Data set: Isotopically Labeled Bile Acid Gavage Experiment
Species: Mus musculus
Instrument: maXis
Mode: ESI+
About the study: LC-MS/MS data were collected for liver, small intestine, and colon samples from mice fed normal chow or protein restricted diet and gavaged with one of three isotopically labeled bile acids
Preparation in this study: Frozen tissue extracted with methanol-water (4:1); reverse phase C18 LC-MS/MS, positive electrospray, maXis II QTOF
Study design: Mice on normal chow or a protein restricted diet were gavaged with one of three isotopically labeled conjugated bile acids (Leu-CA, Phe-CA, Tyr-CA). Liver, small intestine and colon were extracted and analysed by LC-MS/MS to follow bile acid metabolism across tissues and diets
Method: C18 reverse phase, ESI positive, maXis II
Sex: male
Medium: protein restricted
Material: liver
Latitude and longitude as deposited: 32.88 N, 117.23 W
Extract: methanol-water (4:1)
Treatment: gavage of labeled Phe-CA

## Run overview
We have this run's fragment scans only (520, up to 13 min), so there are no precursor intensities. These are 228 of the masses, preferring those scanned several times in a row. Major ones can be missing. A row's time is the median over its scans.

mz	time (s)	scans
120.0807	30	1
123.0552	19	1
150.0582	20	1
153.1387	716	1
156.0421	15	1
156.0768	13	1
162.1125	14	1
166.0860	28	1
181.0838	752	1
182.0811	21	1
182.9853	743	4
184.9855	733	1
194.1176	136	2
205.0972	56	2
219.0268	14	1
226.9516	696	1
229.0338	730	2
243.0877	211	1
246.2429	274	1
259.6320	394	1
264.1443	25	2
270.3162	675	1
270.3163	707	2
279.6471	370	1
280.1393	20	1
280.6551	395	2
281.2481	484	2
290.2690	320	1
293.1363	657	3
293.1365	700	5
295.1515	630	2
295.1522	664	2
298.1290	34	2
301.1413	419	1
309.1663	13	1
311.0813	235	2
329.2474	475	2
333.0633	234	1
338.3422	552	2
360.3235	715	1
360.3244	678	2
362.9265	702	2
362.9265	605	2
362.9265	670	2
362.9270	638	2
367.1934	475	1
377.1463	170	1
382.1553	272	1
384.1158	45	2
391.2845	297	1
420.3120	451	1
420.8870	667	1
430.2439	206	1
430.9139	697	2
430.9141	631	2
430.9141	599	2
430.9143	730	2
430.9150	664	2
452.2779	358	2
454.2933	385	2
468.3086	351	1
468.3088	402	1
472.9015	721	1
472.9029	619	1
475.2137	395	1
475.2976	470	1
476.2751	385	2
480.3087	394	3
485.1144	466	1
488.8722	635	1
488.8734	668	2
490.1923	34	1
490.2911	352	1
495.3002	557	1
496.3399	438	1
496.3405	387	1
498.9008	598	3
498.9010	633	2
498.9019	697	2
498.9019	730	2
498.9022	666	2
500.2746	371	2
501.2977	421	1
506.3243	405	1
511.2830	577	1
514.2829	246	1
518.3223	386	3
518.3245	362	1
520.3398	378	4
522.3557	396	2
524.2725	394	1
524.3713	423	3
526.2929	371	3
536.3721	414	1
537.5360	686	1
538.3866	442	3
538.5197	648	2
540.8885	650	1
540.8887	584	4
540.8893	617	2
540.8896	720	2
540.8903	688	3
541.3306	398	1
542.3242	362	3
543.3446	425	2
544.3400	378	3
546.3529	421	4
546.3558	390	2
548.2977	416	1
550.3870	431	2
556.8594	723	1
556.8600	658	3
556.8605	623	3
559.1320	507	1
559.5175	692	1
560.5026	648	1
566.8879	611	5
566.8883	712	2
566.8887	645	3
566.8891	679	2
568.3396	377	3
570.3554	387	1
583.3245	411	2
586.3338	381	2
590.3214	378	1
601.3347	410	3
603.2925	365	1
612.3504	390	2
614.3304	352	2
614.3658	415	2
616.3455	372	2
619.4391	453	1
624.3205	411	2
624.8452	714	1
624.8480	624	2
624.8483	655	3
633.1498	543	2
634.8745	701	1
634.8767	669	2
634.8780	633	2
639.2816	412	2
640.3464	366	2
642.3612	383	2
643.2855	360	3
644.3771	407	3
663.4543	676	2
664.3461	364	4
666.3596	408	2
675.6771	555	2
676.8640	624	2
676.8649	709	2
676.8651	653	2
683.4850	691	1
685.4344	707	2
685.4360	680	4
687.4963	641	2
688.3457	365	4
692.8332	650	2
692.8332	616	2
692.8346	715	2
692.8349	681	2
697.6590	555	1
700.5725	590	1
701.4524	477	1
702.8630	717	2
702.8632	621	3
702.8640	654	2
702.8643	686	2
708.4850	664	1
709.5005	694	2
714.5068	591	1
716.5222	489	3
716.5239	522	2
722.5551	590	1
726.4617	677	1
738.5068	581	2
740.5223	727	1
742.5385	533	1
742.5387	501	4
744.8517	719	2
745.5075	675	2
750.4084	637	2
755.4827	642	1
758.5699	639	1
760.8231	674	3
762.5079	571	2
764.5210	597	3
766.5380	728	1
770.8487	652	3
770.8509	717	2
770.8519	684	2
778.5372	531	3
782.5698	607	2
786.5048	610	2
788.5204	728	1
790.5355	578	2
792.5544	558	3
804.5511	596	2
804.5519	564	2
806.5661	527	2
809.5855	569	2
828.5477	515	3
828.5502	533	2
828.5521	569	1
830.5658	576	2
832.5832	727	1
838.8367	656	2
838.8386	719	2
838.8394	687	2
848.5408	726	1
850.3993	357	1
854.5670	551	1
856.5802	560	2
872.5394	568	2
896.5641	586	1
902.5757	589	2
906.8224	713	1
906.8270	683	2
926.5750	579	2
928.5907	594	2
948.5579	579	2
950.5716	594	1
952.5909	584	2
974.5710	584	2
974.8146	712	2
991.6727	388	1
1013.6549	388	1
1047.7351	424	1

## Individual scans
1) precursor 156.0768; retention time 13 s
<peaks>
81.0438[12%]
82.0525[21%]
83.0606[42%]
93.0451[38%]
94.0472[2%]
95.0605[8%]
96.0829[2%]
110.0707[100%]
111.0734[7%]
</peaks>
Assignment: Putatively histidine (C6H9N3O2, [M+H]+): c1(CC(N)C(=O)O)cnc[nH]1.
Peak formulas, by exact mass:
  110.0707 C5H8N3+ histidine immonium
  95.0605 C5H7N2+ loss of CH3NO2
  93.0451 C5H5N2+ loss of CH5NO2
  83.0606 C4H7N2+ (*Cc1cnc[nH]1)
  81.0438 C4H5N2+ (*Cc1cnc[nH]1)

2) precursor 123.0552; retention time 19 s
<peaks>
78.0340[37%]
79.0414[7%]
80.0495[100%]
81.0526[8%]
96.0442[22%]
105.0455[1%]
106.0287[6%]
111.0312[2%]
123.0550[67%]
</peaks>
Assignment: C6H6N2O, seen as [M+H]+; assigned to Nicotinamide, NC(=O)c1cccnc1.
Peak formulas, by exact mass:
  123.0550 precursor
  106.0287 C6H4NO+ loss of NH3
  96.0442 C5H6NO+ loss of HCN
  80.0495 C5H6N+ loss of HNCO
  78.0340 C5H4N+ loss of CH3NO
Ranked candidates for C6H6N2O [M+H]+:
  Nicotinamide, NC(=O)c1cccnc1: 0.91
  other: 0.09

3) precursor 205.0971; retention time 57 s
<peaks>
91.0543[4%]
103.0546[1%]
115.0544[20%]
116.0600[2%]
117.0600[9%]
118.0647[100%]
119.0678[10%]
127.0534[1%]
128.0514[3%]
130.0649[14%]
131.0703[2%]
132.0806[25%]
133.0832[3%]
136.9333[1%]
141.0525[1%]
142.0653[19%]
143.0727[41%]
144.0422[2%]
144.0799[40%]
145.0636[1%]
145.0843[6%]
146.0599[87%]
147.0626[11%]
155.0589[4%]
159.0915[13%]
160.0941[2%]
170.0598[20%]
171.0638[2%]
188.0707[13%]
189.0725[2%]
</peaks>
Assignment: Tryptophan, C11H12N2O2, [M+H]+, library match (level 2). SMILES NC(Cc1c[nH]c2ccccc12)C(=O)O.
Peak formulas, by exact mass:
  188.0707 C11H10NO2+ loss of NH3
  170.0598 C11H8NO+ loss of H2O + NH3
  159.0915 C10H11N2+ tryptophan immonium
  146.0599 C9H8NO+ loss of C2H5NO
  144.0799 C10H10N+ loss of CH3NO2
  143.0727 C10H9N+•
  142.0653 C10H8N+ loss of CH5NO2
  132.0806 C9H10N+ (*Cc1c[nH]c2ccccc12)
  130.0649 C9H8N+ indolylmethyl (quinolinium)
  127.0534 C10H7+ loss of CH6N2O2
  118.0647 C8H8N+ (*c1c[nH]c2ccccc12)
  115.0544 C9H7+ loss of C2H6N2O2
  91.0543 C7H7+

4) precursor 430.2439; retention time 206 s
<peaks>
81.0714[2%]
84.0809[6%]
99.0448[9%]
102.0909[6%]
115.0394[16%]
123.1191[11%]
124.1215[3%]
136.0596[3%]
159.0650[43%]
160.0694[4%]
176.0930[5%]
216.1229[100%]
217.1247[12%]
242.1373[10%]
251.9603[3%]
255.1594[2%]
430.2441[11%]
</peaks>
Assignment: Likely COC(=O)CCC(=O)OCCN1C(C)(C)CC(OC(=O)CCC(=O)OC)CC1(C)C (C21H35NO8, [M+H]+).
Peak formulas, by exact mass:
  430.2441 precursor
  216.1229 C10H18NO4+
  159.0650 C7H11O4+ (*CCOC(=O)CCC(=O)OC)
  115.0394 C5H7O3+ (*C(=O)CCC(=O)OC)
  102.0909 C5H12NO+
  99.0448 C5H7O2+
  84.0809 C5H10N+ tetrahydropyridinium (piperidine type)
Ranked candidates for C21H35NO8 [M+H]+:
  COC(=O)CCC(=O)OCCN1C(C)(C)CC(OC(=O)CCC(=O)OC)CC1(C)C: 0.78
  other: 0.22

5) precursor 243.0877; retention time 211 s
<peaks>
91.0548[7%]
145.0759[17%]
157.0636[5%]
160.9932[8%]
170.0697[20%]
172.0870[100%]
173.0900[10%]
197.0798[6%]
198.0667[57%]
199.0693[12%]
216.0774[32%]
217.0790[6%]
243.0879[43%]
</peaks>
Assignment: lumichrome, C12H10N4O2, [M+H]+, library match (level 2). SMILES Cc1cc2nc3nc(O)nc(O)c3nc2cc1C.
Peak formulas, by exact mass:
  243.0879 precursor
  216.0774 C11H10N3O2+ loss of HCN
  198.0667 C11H8N3O+ loss of CH3NO
  172.0870 C10H10N3+ loss of C2HNO2
  145.0759 C9H9N2+ loss of C3H2N2O2
  91.0548 C7H7+

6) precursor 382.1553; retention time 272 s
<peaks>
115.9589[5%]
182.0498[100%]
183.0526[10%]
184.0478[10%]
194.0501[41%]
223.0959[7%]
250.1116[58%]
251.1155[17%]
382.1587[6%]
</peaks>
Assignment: Likely CSc1nc(NCC=C(C)C)c2ncn(C3OC(CO)C(O)C3O)c2n1 (C16H23N5O4S, [M+H]+).
Peak formulas, by exact mass:
  382.1587 precursor
  250.1116 C11H16N5S+ (*n1cnc2c(NCC=C(C)C)nc(SC)nc21)
  223.0959 C12H15O4+
  194.0501 C7H8N5S+
  182.0498 C6H8N5S+
Ranked candidates for C16H23N5O4S [M+H]+:
  CSc1nc(NCC=C(C)C)c2ncn(C3OC(CO)C(O)C3O)c2n1: 0.74
  other: 0.26

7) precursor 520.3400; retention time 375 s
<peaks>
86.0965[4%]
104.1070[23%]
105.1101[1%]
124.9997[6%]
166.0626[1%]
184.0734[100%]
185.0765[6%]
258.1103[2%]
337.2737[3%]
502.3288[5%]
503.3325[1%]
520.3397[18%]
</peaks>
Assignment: [M+H]+ of LPC 18:2, C26H50NO7P (rule-based lipid annotation).
Peak formulas, by exact mass:
  520.3397 precursor
  502.3288 C26H49NO6P+ loss of H2O
  184.0734 C5H15NO4P+
  124.9997 C2H6O4P+
  104.1070 C5H14NO+

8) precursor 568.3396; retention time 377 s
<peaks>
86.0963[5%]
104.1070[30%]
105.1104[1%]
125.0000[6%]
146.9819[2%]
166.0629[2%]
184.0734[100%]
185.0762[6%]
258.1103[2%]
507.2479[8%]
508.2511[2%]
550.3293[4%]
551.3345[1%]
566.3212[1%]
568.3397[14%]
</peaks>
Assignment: Level 3: LPC 22:6 | C30H50NO7P | [M+H]+.
Peak formulas, by exact mass:
  568.3397 precursor
  550.3293 C30H49NO6P+ loss of H2O
  184.0734 C5H15NO4P+
  125.0000 C2H6O4P+
  104.1070 C5H14NO+
  86.0963 C5H12N+

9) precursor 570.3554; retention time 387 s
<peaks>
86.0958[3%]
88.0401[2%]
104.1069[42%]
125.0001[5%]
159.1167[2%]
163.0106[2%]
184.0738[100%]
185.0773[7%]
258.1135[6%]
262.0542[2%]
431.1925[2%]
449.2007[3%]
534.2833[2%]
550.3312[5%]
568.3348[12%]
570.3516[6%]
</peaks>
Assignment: [M+H]+ of LPC 22:5, C30H52NO7P (rule-based lipid annotation).
Peak formulas, by exact mass:
  570.3516 precursor
  184.0738 C5H15NO4P+
  125.0001 C2H6O4P+
  104.1069 C5H14NO+

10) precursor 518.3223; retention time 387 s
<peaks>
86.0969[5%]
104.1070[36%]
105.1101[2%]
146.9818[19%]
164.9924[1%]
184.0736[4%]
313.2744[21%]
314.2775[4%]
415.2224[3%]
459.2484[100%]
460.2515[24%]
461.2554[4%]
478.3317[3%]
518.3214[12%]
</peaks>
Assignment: [M+Na]+ of C24H50NO7P. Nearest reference: LPC 16:0; the fit is partial.
Peak formulas, by exact mass:
  518.3214 precursor
  459.2484 C21H41NaO7P+ loss of C3H9N
  415.2224 C19H37NaO6P+
  313.2744 C19H37O3+
  146.9818 C2H5NaO4P+
  104.1070 C5H14NO+
  86.0969 C5H12N+

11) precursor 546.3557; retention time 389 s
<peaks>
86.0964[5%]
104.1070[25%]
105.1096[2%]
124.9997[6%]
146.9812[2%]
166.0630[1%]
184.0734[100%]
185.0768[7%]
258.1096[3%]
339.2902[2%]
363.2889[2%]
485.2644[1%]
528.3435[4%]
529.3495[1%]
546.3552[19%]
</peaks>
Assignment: [M+H]+ of LPC 20:3, C28H52NO7P (rule-based lipid annotation).
Peak formulas, by exact mass:
  546.3552 precursor
  528.3435 C28H51NO6P+ loss of H2O
  184.0734 C5H15NO4P+
  124.9997 C2H6O4P+
  104.1070 C5H14NO+
  86.0964 C5H12N+

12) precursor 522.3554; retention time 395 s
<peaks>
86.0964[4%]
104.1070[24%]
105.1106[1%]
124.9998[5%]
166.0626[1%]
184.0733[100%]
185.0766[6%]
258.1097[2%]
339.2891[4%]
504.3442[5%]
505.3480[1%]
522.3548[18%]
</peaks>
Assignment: [M+H]+ of LPC 18:1, C26H52NO7P (rule-based lipid annotation).
Peak formulas, by exact mass:
  522.3548 precursor
  504.3442 C26H51NO6P+ loss of H2O
  184.0733 C5H15NO4P+
  124.9998 C2H6O4P+
  104.1070 C5H14NO+
  86.0964 C5H12N+

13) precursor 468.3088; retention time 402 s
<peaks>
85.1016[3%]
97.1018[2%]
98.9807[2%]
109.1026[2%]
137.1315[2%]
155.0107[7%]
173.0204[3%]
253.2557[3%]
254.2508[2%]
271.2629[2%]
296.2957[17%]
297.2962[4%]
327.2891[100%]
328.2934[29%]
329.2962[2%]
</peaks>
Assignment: Level 3: LPE 17:0 | C22H46NO7P | [M+H]+.
Peak formulas, by exact mass:
  327.2891 C20H39O3+
  296.2957 C19H38NO+
  155.0107 C3H8O5P+

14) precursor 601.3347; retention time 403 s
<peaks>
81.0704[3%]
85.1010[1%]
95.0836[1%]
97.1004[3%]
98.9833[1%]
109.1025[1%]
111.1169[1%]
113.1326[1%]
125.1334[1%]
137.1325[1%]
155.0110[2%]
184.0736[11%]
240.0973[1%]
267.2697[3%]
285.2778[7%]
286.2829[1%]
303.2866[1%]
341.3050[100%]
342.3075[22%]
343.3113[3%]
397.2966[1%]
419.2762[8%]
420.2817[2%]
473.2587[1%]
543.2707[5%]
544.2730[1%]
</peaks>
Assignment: Likely the lipid LPI 18:0 (C27H53O12P, [M+H]+).
Peak formulas, by exact mass:
  341.3050 C21H41O3+
  285.2778 C18H37O2+

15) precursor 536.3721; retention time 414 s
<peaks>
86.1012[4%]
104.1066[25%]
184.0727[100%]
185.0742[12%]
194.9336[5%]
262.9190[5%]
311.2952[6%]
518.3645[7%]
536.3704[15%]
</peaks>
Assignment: Fragments are those of a lysophosphatidylcholine. Mass fits LPC 19:1, C27H54NO7P, as [M+H]+.
Peak formulas, by exact mass:
  536.3704 precursor
  311.2952 C20H39O2+
  184.0727 C5H15NO4P+
  104.1066 C5H14NO+

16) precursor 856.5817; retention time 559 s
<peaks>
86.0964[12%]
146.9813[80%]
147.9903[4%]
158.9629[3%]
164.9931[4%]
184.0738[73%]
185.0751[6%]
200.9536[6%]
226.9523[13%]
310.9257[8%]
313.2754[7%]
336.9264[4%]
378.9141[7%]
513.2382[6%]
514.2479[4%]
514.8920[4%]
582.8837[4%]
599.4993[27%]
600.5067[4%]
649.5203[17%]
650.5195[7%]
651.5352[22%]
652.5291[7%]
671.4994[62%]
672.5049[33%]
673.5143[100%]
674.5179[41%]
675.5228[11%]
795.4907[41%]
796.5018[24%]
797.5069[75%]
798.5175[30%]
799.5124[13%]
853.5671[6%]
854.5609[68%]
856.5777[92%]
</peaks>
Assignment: Tentatively the lipid PC 40:6 (C48H84NO8P, [M+Na]+). A better scan would help confirm this.
Peak formulas, by exact mass:
  856.5777 precursor
  798.5175 C45H76NaO8P+•
  797.5069 C45H75NaO8P+ loss of C3H9N
  651.5352 C43H71O4+
  649.5203 C43H69O4+
  599.4993 C37H68NaO4+
  513.2382 C27H39NaO6P+
  164.9931 C2H7NaO5P+
  146.9813 C2H5NaO4P+
  86.0964 C5H12N+

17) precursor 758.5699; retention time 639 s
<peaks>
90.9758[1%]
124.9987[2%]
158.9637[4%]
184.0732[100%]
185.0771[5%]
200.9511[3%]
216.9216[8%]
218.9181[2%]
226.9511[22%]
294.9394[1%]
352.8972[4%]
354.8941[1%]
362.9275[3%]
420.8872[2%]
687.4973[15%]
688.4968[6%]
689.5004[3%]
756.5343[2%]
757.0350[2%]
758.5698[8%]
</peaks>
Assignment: [M+H]+ of PC 34:2, C42H80NO8P (rule-based lipid annotation).
Peak formulas, by exact mass:
  758.5698 precursor
  687.4973 C38H72O8P+ loss of C4H9N
  184.0732 C5H15NO4P+

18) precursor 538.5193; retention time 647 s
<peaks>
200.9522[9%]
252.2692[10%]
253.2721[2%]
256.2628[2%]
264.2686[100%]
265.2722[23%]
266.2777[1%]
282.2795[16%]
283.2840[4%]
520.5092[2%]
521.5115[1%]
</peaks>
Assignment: The fragments point to ceramide: Cer 18:1;O2/16:0, C34H67NO3, [M+H]+.
Peak formulas, by exact mass:
  282.2795 C18H36NO+
  264.2686 C18H34N+
  252.2692 C17H34N+

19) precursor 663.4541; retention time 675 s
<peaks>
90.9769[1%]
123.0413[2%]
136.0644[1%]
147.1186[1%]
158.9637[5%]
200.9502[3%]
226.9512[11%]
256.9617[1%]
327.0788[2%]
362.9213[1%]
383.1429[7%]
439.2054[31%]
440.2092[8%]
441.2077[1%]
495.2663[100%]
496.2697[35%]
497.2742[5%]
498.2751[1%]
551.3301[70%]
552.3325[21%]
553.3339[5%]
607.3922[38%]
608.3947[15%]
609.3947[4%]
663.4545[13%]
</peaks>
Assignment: Putatively Tris(2,4-di-tert-butylphenyl)phosphate (C42H63O4P, [M+H]+): CC(C)(C)c1ccc(OP(=O)(Oc2ccc(C(C)(C)C)cc2C(C)(C)C)Oc2ccc(C(C)(C)C)cc2C(C)(C)C)c(C(C)(C)C)c1.
Peak formulas, by exact mass:
  663.4545 precursor
  607.3922 C38H56O4P+ loss of C4H8
  551.3301 C34H48O4P+
  495.2663 C30H40O4P+
  327.0788 C18H16O4P+

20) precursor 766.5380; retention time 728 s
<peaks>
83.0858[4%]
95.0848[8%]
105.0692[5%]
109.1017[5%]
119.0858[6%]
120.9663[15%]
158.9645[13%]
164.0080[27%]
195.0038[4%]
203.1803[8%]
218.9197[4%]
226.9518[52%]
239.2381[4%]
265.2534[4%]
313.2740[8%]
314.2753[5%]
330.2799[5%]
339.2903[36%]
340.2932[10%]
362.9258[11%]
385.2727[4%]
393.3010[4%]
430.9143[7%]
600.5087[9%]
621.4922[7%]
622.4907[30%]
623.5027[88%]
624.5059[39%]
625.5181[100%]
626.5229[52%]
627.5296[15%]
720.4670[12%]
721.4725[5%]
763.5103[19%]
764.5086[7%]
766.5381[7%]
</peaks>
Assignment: Lipid: PE 38:5 (C43H76NO8P, [M+H]+).
Peak formulas, by exact mass:
  766.5381 precursor
  625.5181 C41H69O4+
  393.3010 C24H41O4+
  385.2727 C25H37O3+
  339.2903 C21H39O3+
  330.2799 C22H36NO+
  313.2740 C19H37O3+
  265.2534 C18H33O+
  203.1803 C15H23+
  119.0858 C9H11+
  109.1017 C8H13+
  105.0692 C8H9+
  95.0848 C7H11+
  83.0858 C6H11+

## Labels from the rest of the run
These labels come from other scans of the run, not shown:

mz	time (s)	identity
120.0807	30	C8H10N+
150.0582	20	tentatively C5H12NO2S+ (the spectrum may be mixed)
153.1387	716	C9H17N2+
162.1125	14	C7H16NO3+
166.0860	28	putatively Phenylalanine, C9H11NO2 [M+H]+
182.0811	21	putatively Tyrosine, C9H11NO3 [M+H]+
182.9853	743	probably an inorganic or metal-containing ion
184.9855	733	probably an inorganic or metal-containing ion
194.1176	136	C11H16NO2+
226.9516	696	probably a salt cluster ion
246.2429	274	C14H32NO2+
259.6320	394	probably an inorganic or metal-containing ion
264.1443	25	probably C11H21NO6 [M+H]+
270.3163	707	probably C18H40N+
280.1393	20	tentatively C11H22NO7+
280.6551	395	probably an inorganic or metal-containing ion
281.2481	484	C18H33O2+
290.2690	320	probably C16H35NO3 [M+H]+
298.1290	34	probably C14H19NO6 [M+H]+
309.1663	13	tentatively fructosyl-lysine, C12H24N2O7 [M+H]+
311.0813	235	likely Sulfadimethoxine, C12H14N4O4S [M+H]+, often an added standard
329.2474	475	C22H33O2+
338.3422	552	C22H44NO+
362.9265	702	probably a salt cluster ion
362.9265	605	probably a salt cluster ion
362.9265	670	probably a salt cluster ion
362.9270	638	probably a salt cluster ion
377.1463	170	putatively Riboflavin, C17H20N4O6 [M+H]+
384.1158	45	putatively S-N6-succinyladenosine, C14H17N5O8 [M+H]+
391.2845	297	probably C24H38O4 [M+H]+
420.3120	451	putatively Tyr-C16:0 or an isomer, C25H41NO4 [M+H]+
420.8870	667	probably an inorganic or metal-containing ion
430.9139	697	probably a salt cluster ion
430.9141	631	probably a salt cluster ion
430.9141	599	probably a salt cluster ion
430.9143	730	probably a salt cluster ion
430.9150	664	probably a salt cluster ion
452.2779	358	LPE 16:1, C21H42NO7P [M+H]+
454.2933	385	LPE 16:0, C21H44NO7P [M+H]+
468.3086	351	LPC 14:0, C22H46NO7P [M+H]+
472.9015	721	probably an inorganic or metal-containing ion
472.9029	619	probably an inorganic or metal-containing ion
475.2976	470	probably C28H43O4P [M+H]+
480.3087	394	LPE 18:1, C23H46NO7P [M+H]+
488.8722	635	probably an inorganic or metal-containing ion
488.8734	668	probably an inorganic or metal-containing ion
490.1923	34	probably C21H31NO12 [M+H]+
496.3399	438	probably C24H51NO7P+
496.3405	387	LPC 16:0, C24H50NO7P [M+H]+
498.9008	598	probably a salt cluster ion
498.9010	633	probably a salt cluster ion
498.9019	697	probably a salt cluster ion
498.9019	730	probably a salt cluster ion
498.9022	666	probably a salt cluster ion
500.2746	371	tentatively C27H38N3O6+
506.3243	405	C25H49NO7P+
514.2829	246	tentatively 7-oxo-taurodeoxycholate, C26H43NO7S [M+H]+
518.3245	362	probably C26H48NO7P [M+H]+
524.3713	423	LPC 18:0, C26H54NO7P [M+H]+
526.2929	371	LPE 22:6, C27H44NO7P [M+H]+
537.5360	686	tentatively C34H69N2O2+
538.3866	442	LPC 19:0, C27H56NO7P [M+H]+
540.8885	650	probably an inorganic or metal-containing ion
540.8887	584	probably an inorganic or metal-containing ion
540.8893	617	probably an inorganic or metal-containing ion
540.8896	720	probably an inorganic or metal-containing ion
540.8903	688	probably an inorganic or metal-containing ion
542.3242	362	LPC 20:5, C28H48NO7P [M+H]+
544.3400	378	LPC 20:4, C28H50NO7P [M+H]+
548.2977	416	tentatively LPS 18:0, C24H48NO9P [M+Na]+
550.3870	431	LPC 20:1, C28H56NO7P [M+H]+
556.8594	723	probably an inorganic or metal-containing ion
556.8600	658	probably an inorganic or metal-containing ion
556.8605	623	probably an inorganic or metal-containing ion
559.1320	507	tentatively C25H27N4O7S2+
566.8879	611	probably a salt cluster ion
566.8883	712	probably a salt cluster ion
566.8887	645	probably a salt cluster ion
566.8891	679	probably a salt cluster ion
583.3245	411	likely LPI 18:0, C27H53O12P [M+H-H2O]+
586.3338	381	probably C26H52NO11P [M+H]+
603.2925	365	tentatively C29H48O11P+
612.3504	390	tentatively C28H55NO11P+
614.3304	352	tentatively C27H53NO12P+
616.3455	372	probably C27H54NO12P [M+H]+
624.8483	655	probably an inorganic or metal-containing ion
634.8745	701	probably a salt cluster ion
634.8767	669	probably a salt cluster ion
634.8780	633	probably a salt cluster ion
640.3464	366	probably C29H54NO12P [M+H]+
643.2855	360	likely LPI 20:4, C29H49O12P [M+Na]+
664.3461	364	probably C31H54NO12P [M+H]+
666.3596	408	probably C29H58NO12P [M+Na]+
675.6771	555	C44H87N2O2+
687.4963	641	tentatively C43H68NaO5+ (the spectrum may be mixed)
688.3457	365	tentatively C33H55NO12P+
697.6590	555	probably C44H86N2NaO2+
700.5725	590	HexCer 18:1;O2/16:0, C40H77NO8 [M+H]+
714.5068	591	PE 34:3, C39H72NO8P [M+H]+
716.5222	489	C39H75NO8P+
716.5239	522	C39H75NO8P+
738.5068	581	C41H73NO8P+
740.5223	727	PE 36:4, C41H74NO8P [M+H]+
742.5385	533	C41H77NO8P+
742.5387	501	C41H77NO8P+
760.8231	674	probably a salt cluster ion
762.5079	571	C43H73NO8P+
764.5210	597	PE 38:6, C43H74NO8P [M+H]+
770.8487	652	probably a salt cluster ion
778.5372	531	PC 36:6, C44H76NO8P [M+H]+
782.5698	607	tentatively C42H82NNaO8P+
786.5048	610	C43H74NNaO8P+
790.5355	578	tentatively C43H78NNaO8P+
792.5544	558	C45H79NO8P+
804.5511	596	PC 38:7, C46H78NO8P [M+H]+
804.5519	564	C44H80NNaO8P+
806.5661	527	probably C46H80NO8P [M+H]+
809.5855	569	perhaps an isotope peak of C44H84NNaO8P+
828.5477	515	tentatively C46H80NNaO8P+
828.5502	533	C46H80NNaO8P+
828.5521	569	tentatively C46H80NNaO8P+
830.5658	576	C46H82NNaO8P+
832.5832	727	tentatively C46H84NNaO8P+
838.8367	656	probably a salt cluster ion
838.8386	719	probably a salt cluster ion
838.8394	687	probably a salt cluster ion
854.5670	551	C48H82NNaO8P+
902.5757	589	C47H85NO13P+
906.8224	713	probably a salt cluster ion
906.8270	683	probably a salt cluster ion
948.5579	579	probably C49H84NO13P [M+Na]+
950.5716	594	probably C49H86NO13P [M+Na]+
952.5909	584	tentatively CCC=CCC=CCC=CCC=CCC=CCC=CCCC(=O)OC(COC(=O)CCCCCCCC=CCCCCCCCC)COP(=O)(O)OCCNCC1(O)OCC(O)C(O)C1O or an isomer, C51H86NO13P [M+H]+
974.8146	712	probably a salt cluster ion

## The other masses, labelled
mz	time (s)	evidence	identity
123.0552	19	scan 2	Nicotinamide, C6H6N2O [M+H]+
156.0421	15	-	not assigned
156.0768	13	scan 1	putatively histidine, C6H9N3O2 [M+H]+
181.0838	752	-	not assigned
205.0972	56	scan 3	putatively Tryptophan, C11H12N2O2 [M+H]+
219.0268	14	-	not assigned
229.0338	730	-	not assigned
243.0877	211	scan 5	putatively lumichrome, C12H10N4O2 [M+H]+
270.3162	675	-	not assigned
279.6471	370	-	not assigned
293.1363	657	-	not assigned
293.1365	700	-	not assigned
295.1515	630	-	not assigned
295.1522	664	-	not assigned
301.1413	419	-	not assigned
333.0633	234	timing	probably [M+Na]+ of the molecule that gives 311.0813 (likely Sulfadimethoxine), often an added standard
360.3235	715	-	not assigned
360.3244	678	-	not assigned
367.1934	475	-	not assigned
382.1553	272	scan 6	likely CSc1nc(NCC=C(C)C)c2ncn(C3OC(CO)C(O)C3O)c2n1, C16H23N5O4S [M+H]+
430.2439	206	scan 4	likely COC(=O)CCC(=O)OCCN1C(C)(C)CC(OC(=O)CCC(=O)OC)CC1(C)C, C21H35NO8 [M+H]+, usually a lab contaminant
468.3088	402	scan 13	LPE 17:0, C22H46NO7P [M+H]+
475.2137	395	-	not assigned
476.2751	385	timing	probably [M+Na]+ of the molecule that gives 454.2933 (LPE 16:0)
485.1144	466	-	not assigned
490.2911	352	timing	probably [M+Na]+ of the molecule that gives 468.3086 (LPC 14:0)
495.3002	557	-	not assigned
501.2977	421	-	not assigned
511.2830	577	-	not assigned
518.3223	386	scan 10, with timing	probably [M+Na]+ of the molecule that gives 496.3405 (LPC 16:0)
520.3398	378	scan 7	LPC 18:2, C26H50NO7P [M+H]+
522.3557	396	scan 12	LPC 18:1, C26H52NO7P [M+H]+
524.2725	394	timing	probably [M+2Na-H]+ of the molecule that gives 480.3087 (LPE 18:1)
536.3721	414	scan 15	LPC 19:1, C27H54NO7P [M+H]+
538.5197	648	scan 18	Cer 18:1;O2/16:0, C34H67NO3 [M+H]+
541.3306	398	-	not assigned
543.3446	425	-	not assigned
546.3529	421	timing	probably [M+Na]+ of the molecule that gives 524.3713 (LPC 18:0)
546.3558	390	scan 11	LPC 20:3, C28H52NO7P [M+H]+
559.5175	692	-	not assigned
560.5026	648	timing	probably [M+Na]+ of the molecule that gives 538.5197 (Cer 18:1;O2/16:0)
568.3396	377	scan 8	LPC 22:6, C30H50NO7P [M+H]+
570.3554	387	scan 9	LPC 22:5, C30H52NO7P [M+H]+
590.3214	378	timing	probably [M+Na]+ of the molecule that gives 568.3396 (LPC 22:6)
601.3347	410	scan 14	likely LPI 18:0, C27H53O12P [M+H]+
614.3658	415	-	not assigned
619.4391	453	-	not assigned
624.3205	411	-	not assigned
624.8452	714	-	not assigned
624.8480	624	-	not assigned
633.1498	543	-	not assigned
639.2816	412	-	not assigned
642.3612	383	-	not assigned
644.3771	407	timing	probably [M+H]+ of the molecule that gives 666.3596 (C29H58NO12P)
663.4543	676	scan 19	putatively Tris(2,4-di-tert-butylphenyl)phosphate, C42H63O4P [M+H]+, usually a lab contaminant
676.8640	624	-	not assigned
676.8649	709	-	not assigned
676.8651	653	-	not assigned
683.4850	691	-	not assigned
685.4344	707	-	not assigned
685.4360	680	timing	probably [M+Na]+ of the molecule that gives 663.4543 (putatively Tris(2,4-di-tert-butylphenyl)phosphate), usually a lab contaminant
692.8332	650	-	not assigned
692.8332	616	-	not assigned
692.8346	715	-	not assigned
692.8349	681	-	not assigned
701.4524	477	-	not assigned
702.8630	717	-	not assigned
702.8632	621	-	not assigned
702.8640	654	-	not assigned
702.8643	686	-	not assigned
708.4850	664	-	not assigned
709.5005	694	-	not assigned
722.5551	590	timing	probably [M+Na]+ of the molecule that gives 700.5725 (HexCer 18:1;O2/16:0)
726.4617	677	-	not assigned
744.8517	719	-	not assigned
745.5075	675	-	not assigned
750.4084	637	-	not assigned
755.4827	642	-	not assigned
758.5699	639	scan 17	PC 34:2, C42H80NO8P [M+H]+
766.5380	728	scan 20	PE 38:5, C43H76NO8P [M+H]+
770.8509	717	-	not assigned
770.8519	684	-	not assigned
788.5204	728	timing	probably [M+Na]+ of the molecule that gives 766.5380 (PE 38:5)
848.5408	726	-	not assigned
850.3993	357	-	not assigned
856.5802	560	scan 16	tentatively PC 40:6, C48H84NO8P [M+Na]+
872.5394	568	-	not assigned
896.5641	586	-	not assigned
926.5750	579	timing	probably [M+H]+ of the molecule that gives 948.5579 (C49H84NO13P)
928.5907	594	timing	probably [M+H]+ of the molecule that gives 950.5716 (C49H86NO13P)
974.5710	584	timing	probably [M+Na]+ of the molecule that gives 952.5909 (C51H86NO13P)
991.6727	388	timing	probably [2M+H]+ of the molecule that gives 496.3405 (LPC 16:0)
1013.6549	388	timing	probably [2M+Na]+ of the molecule that gives 496.3405 (LPC 16:0)
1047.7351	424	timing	probably [2M+H]+ of the molecule that gives 524.3713 (LPC 18:0)

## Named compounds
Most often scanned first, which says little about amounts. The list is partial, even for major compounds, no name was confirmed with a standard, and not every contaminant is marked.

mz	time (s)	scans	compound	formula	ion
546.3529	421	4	LPC 18:0	C26H54NO7P	probably [M+Na]+
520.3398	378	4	LPC 18:2	C26H50NO7P	[M+H]+
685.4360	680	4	putatively Tris(2,4-di-tert-butylphenyl)phosphate, usually a lab contaminant	C42H63O4P	probably [M+Na]+
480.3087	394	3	LPE 18:1	C23H46NO7P	[M+H]+
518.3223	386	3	LPC 16:0	C24H50NO7P	probably [M+Na]+
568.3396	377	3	LPC 22:6	C30H50NO7P	[M+H]+
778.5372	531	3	PC 36:6	C44H76NO8P	[M+H]+
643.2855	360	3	likely LPI 20:4	C29H49O12P	[M+Na]+
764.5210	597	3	PE 38:6	C43H74NO8P	[M+H]+
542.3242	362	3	LPC 20:5	C28H48NO7P	[M+H]+
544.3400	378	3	LPC 20:4	C28H50NO7P	[M+H]+
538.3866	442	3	LPC 19:0	C27H56NO7P	[M+H]+
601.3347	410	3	likely LPI 18:0	C27H53O12P	[M+H]+
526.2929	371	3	LPE 22:6	C27H44NO7P	[M+H]+
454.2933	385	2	LPE 16:0	C21H44NO7P	[M+H]+
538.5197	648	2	Cer 18:1;O2/16:0	C34H67NO3	[M+H]+
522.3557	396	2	LPC 18:1	C26H52NO7P	[M+H]+
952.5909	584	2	tentatively CCC=CCC=CCC=CCC=CCC=CCC=CCCC(=O)OC(COC(=O)CCCCCCCC=CCCCCCCCC)COP(=O)(O)OCCNCC1(O)OCC(O)C(O)C1O or an isomer	C51H86NO13P	[M+H]+
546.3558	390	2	LPC 20:3	C28H52NO7P	[M+H]+
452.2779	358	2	LPE 16:1	C21H42NO7P	[M+H]+
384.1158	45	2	putatively S-N6-succinyladenosine	C14H17N5O8	[M+H]+
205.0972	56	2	putatively Tryptophan	C11H12N2O2	[M+H]+
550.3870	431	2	LPC 20:1	C28H56NO7P	[M+H]+
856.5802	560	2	tentatively PC 40:6	C48H84NO8P	[M+Na]+
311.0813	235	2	likely Sulfadimethoxine, often an added standard	C12H14N4O4S	[M+H]+
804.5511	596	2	PC 38:7	C46H78NO8P	[M+H]+
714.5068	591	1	PE 34:3	C39H72NO8P	[M+H]+
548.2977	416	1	tentatively LPS 18:0	C24H48NO9P	[M+Na]+
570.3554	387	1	LPC 22:5	C30H52NO7P	[M+H]+
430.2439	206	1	likely COC(=O)CCC(=O)OCCN1C(C)(C)CC(OC(=O)CCC(=O)OC)CC1(C)C, usually a lab contaminant	C21H35NO8	[M+H]+
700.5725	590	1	HexCer 18:1;O2/16:0	C40H77NO8	[M+H]+
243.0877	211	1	putatively lumichrome	C12H10N4O2	[M+H]+
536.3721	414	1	LPC 19:1	C27H54NO7P	[M+H]+
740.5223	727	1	PE 36:4	C41H74NO8P	[M+H]+
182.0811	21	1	putatively Tyrosine	C9H11NO3	[M+H]+
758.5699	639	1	PC 34:2	C42H80NO8P	[M+H]+
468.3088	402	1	LPE 17:0	C22H46NO7P	[M+H]+
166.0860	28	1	putatively Phenylalanine	C9H11NO2	[M+H]+
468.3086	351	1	LPC 14:0	C22H46NO7P	[M+H]+
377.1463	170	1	putatively Riboflavin	C17H20N4O6	[M+H]+
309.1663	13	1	tentatively fructosyl-lysine	C12H24N2O7	[M+H]+
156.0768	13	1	putatively histidine	C6H9N3O2	[M+H]+
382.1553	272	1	likely CSc1nc(NCC=C(C)C)c2ncn(C3OC(CO)C(O)C3O)c2n1	C16H23N5O4S	[M+H]+
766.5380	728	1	PE 38:5	C43H76NO8P	[M+H]+
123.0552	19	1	Nicotinamide	C6H6N2O	[M+H]+
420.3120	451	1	putatively Tyr-C16:0 or an isomer	C25H41NO4	[M+H]+
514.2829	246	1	tentatively 7-oxo-taurodeoxycholate	C26H43NO7S	[M+H]+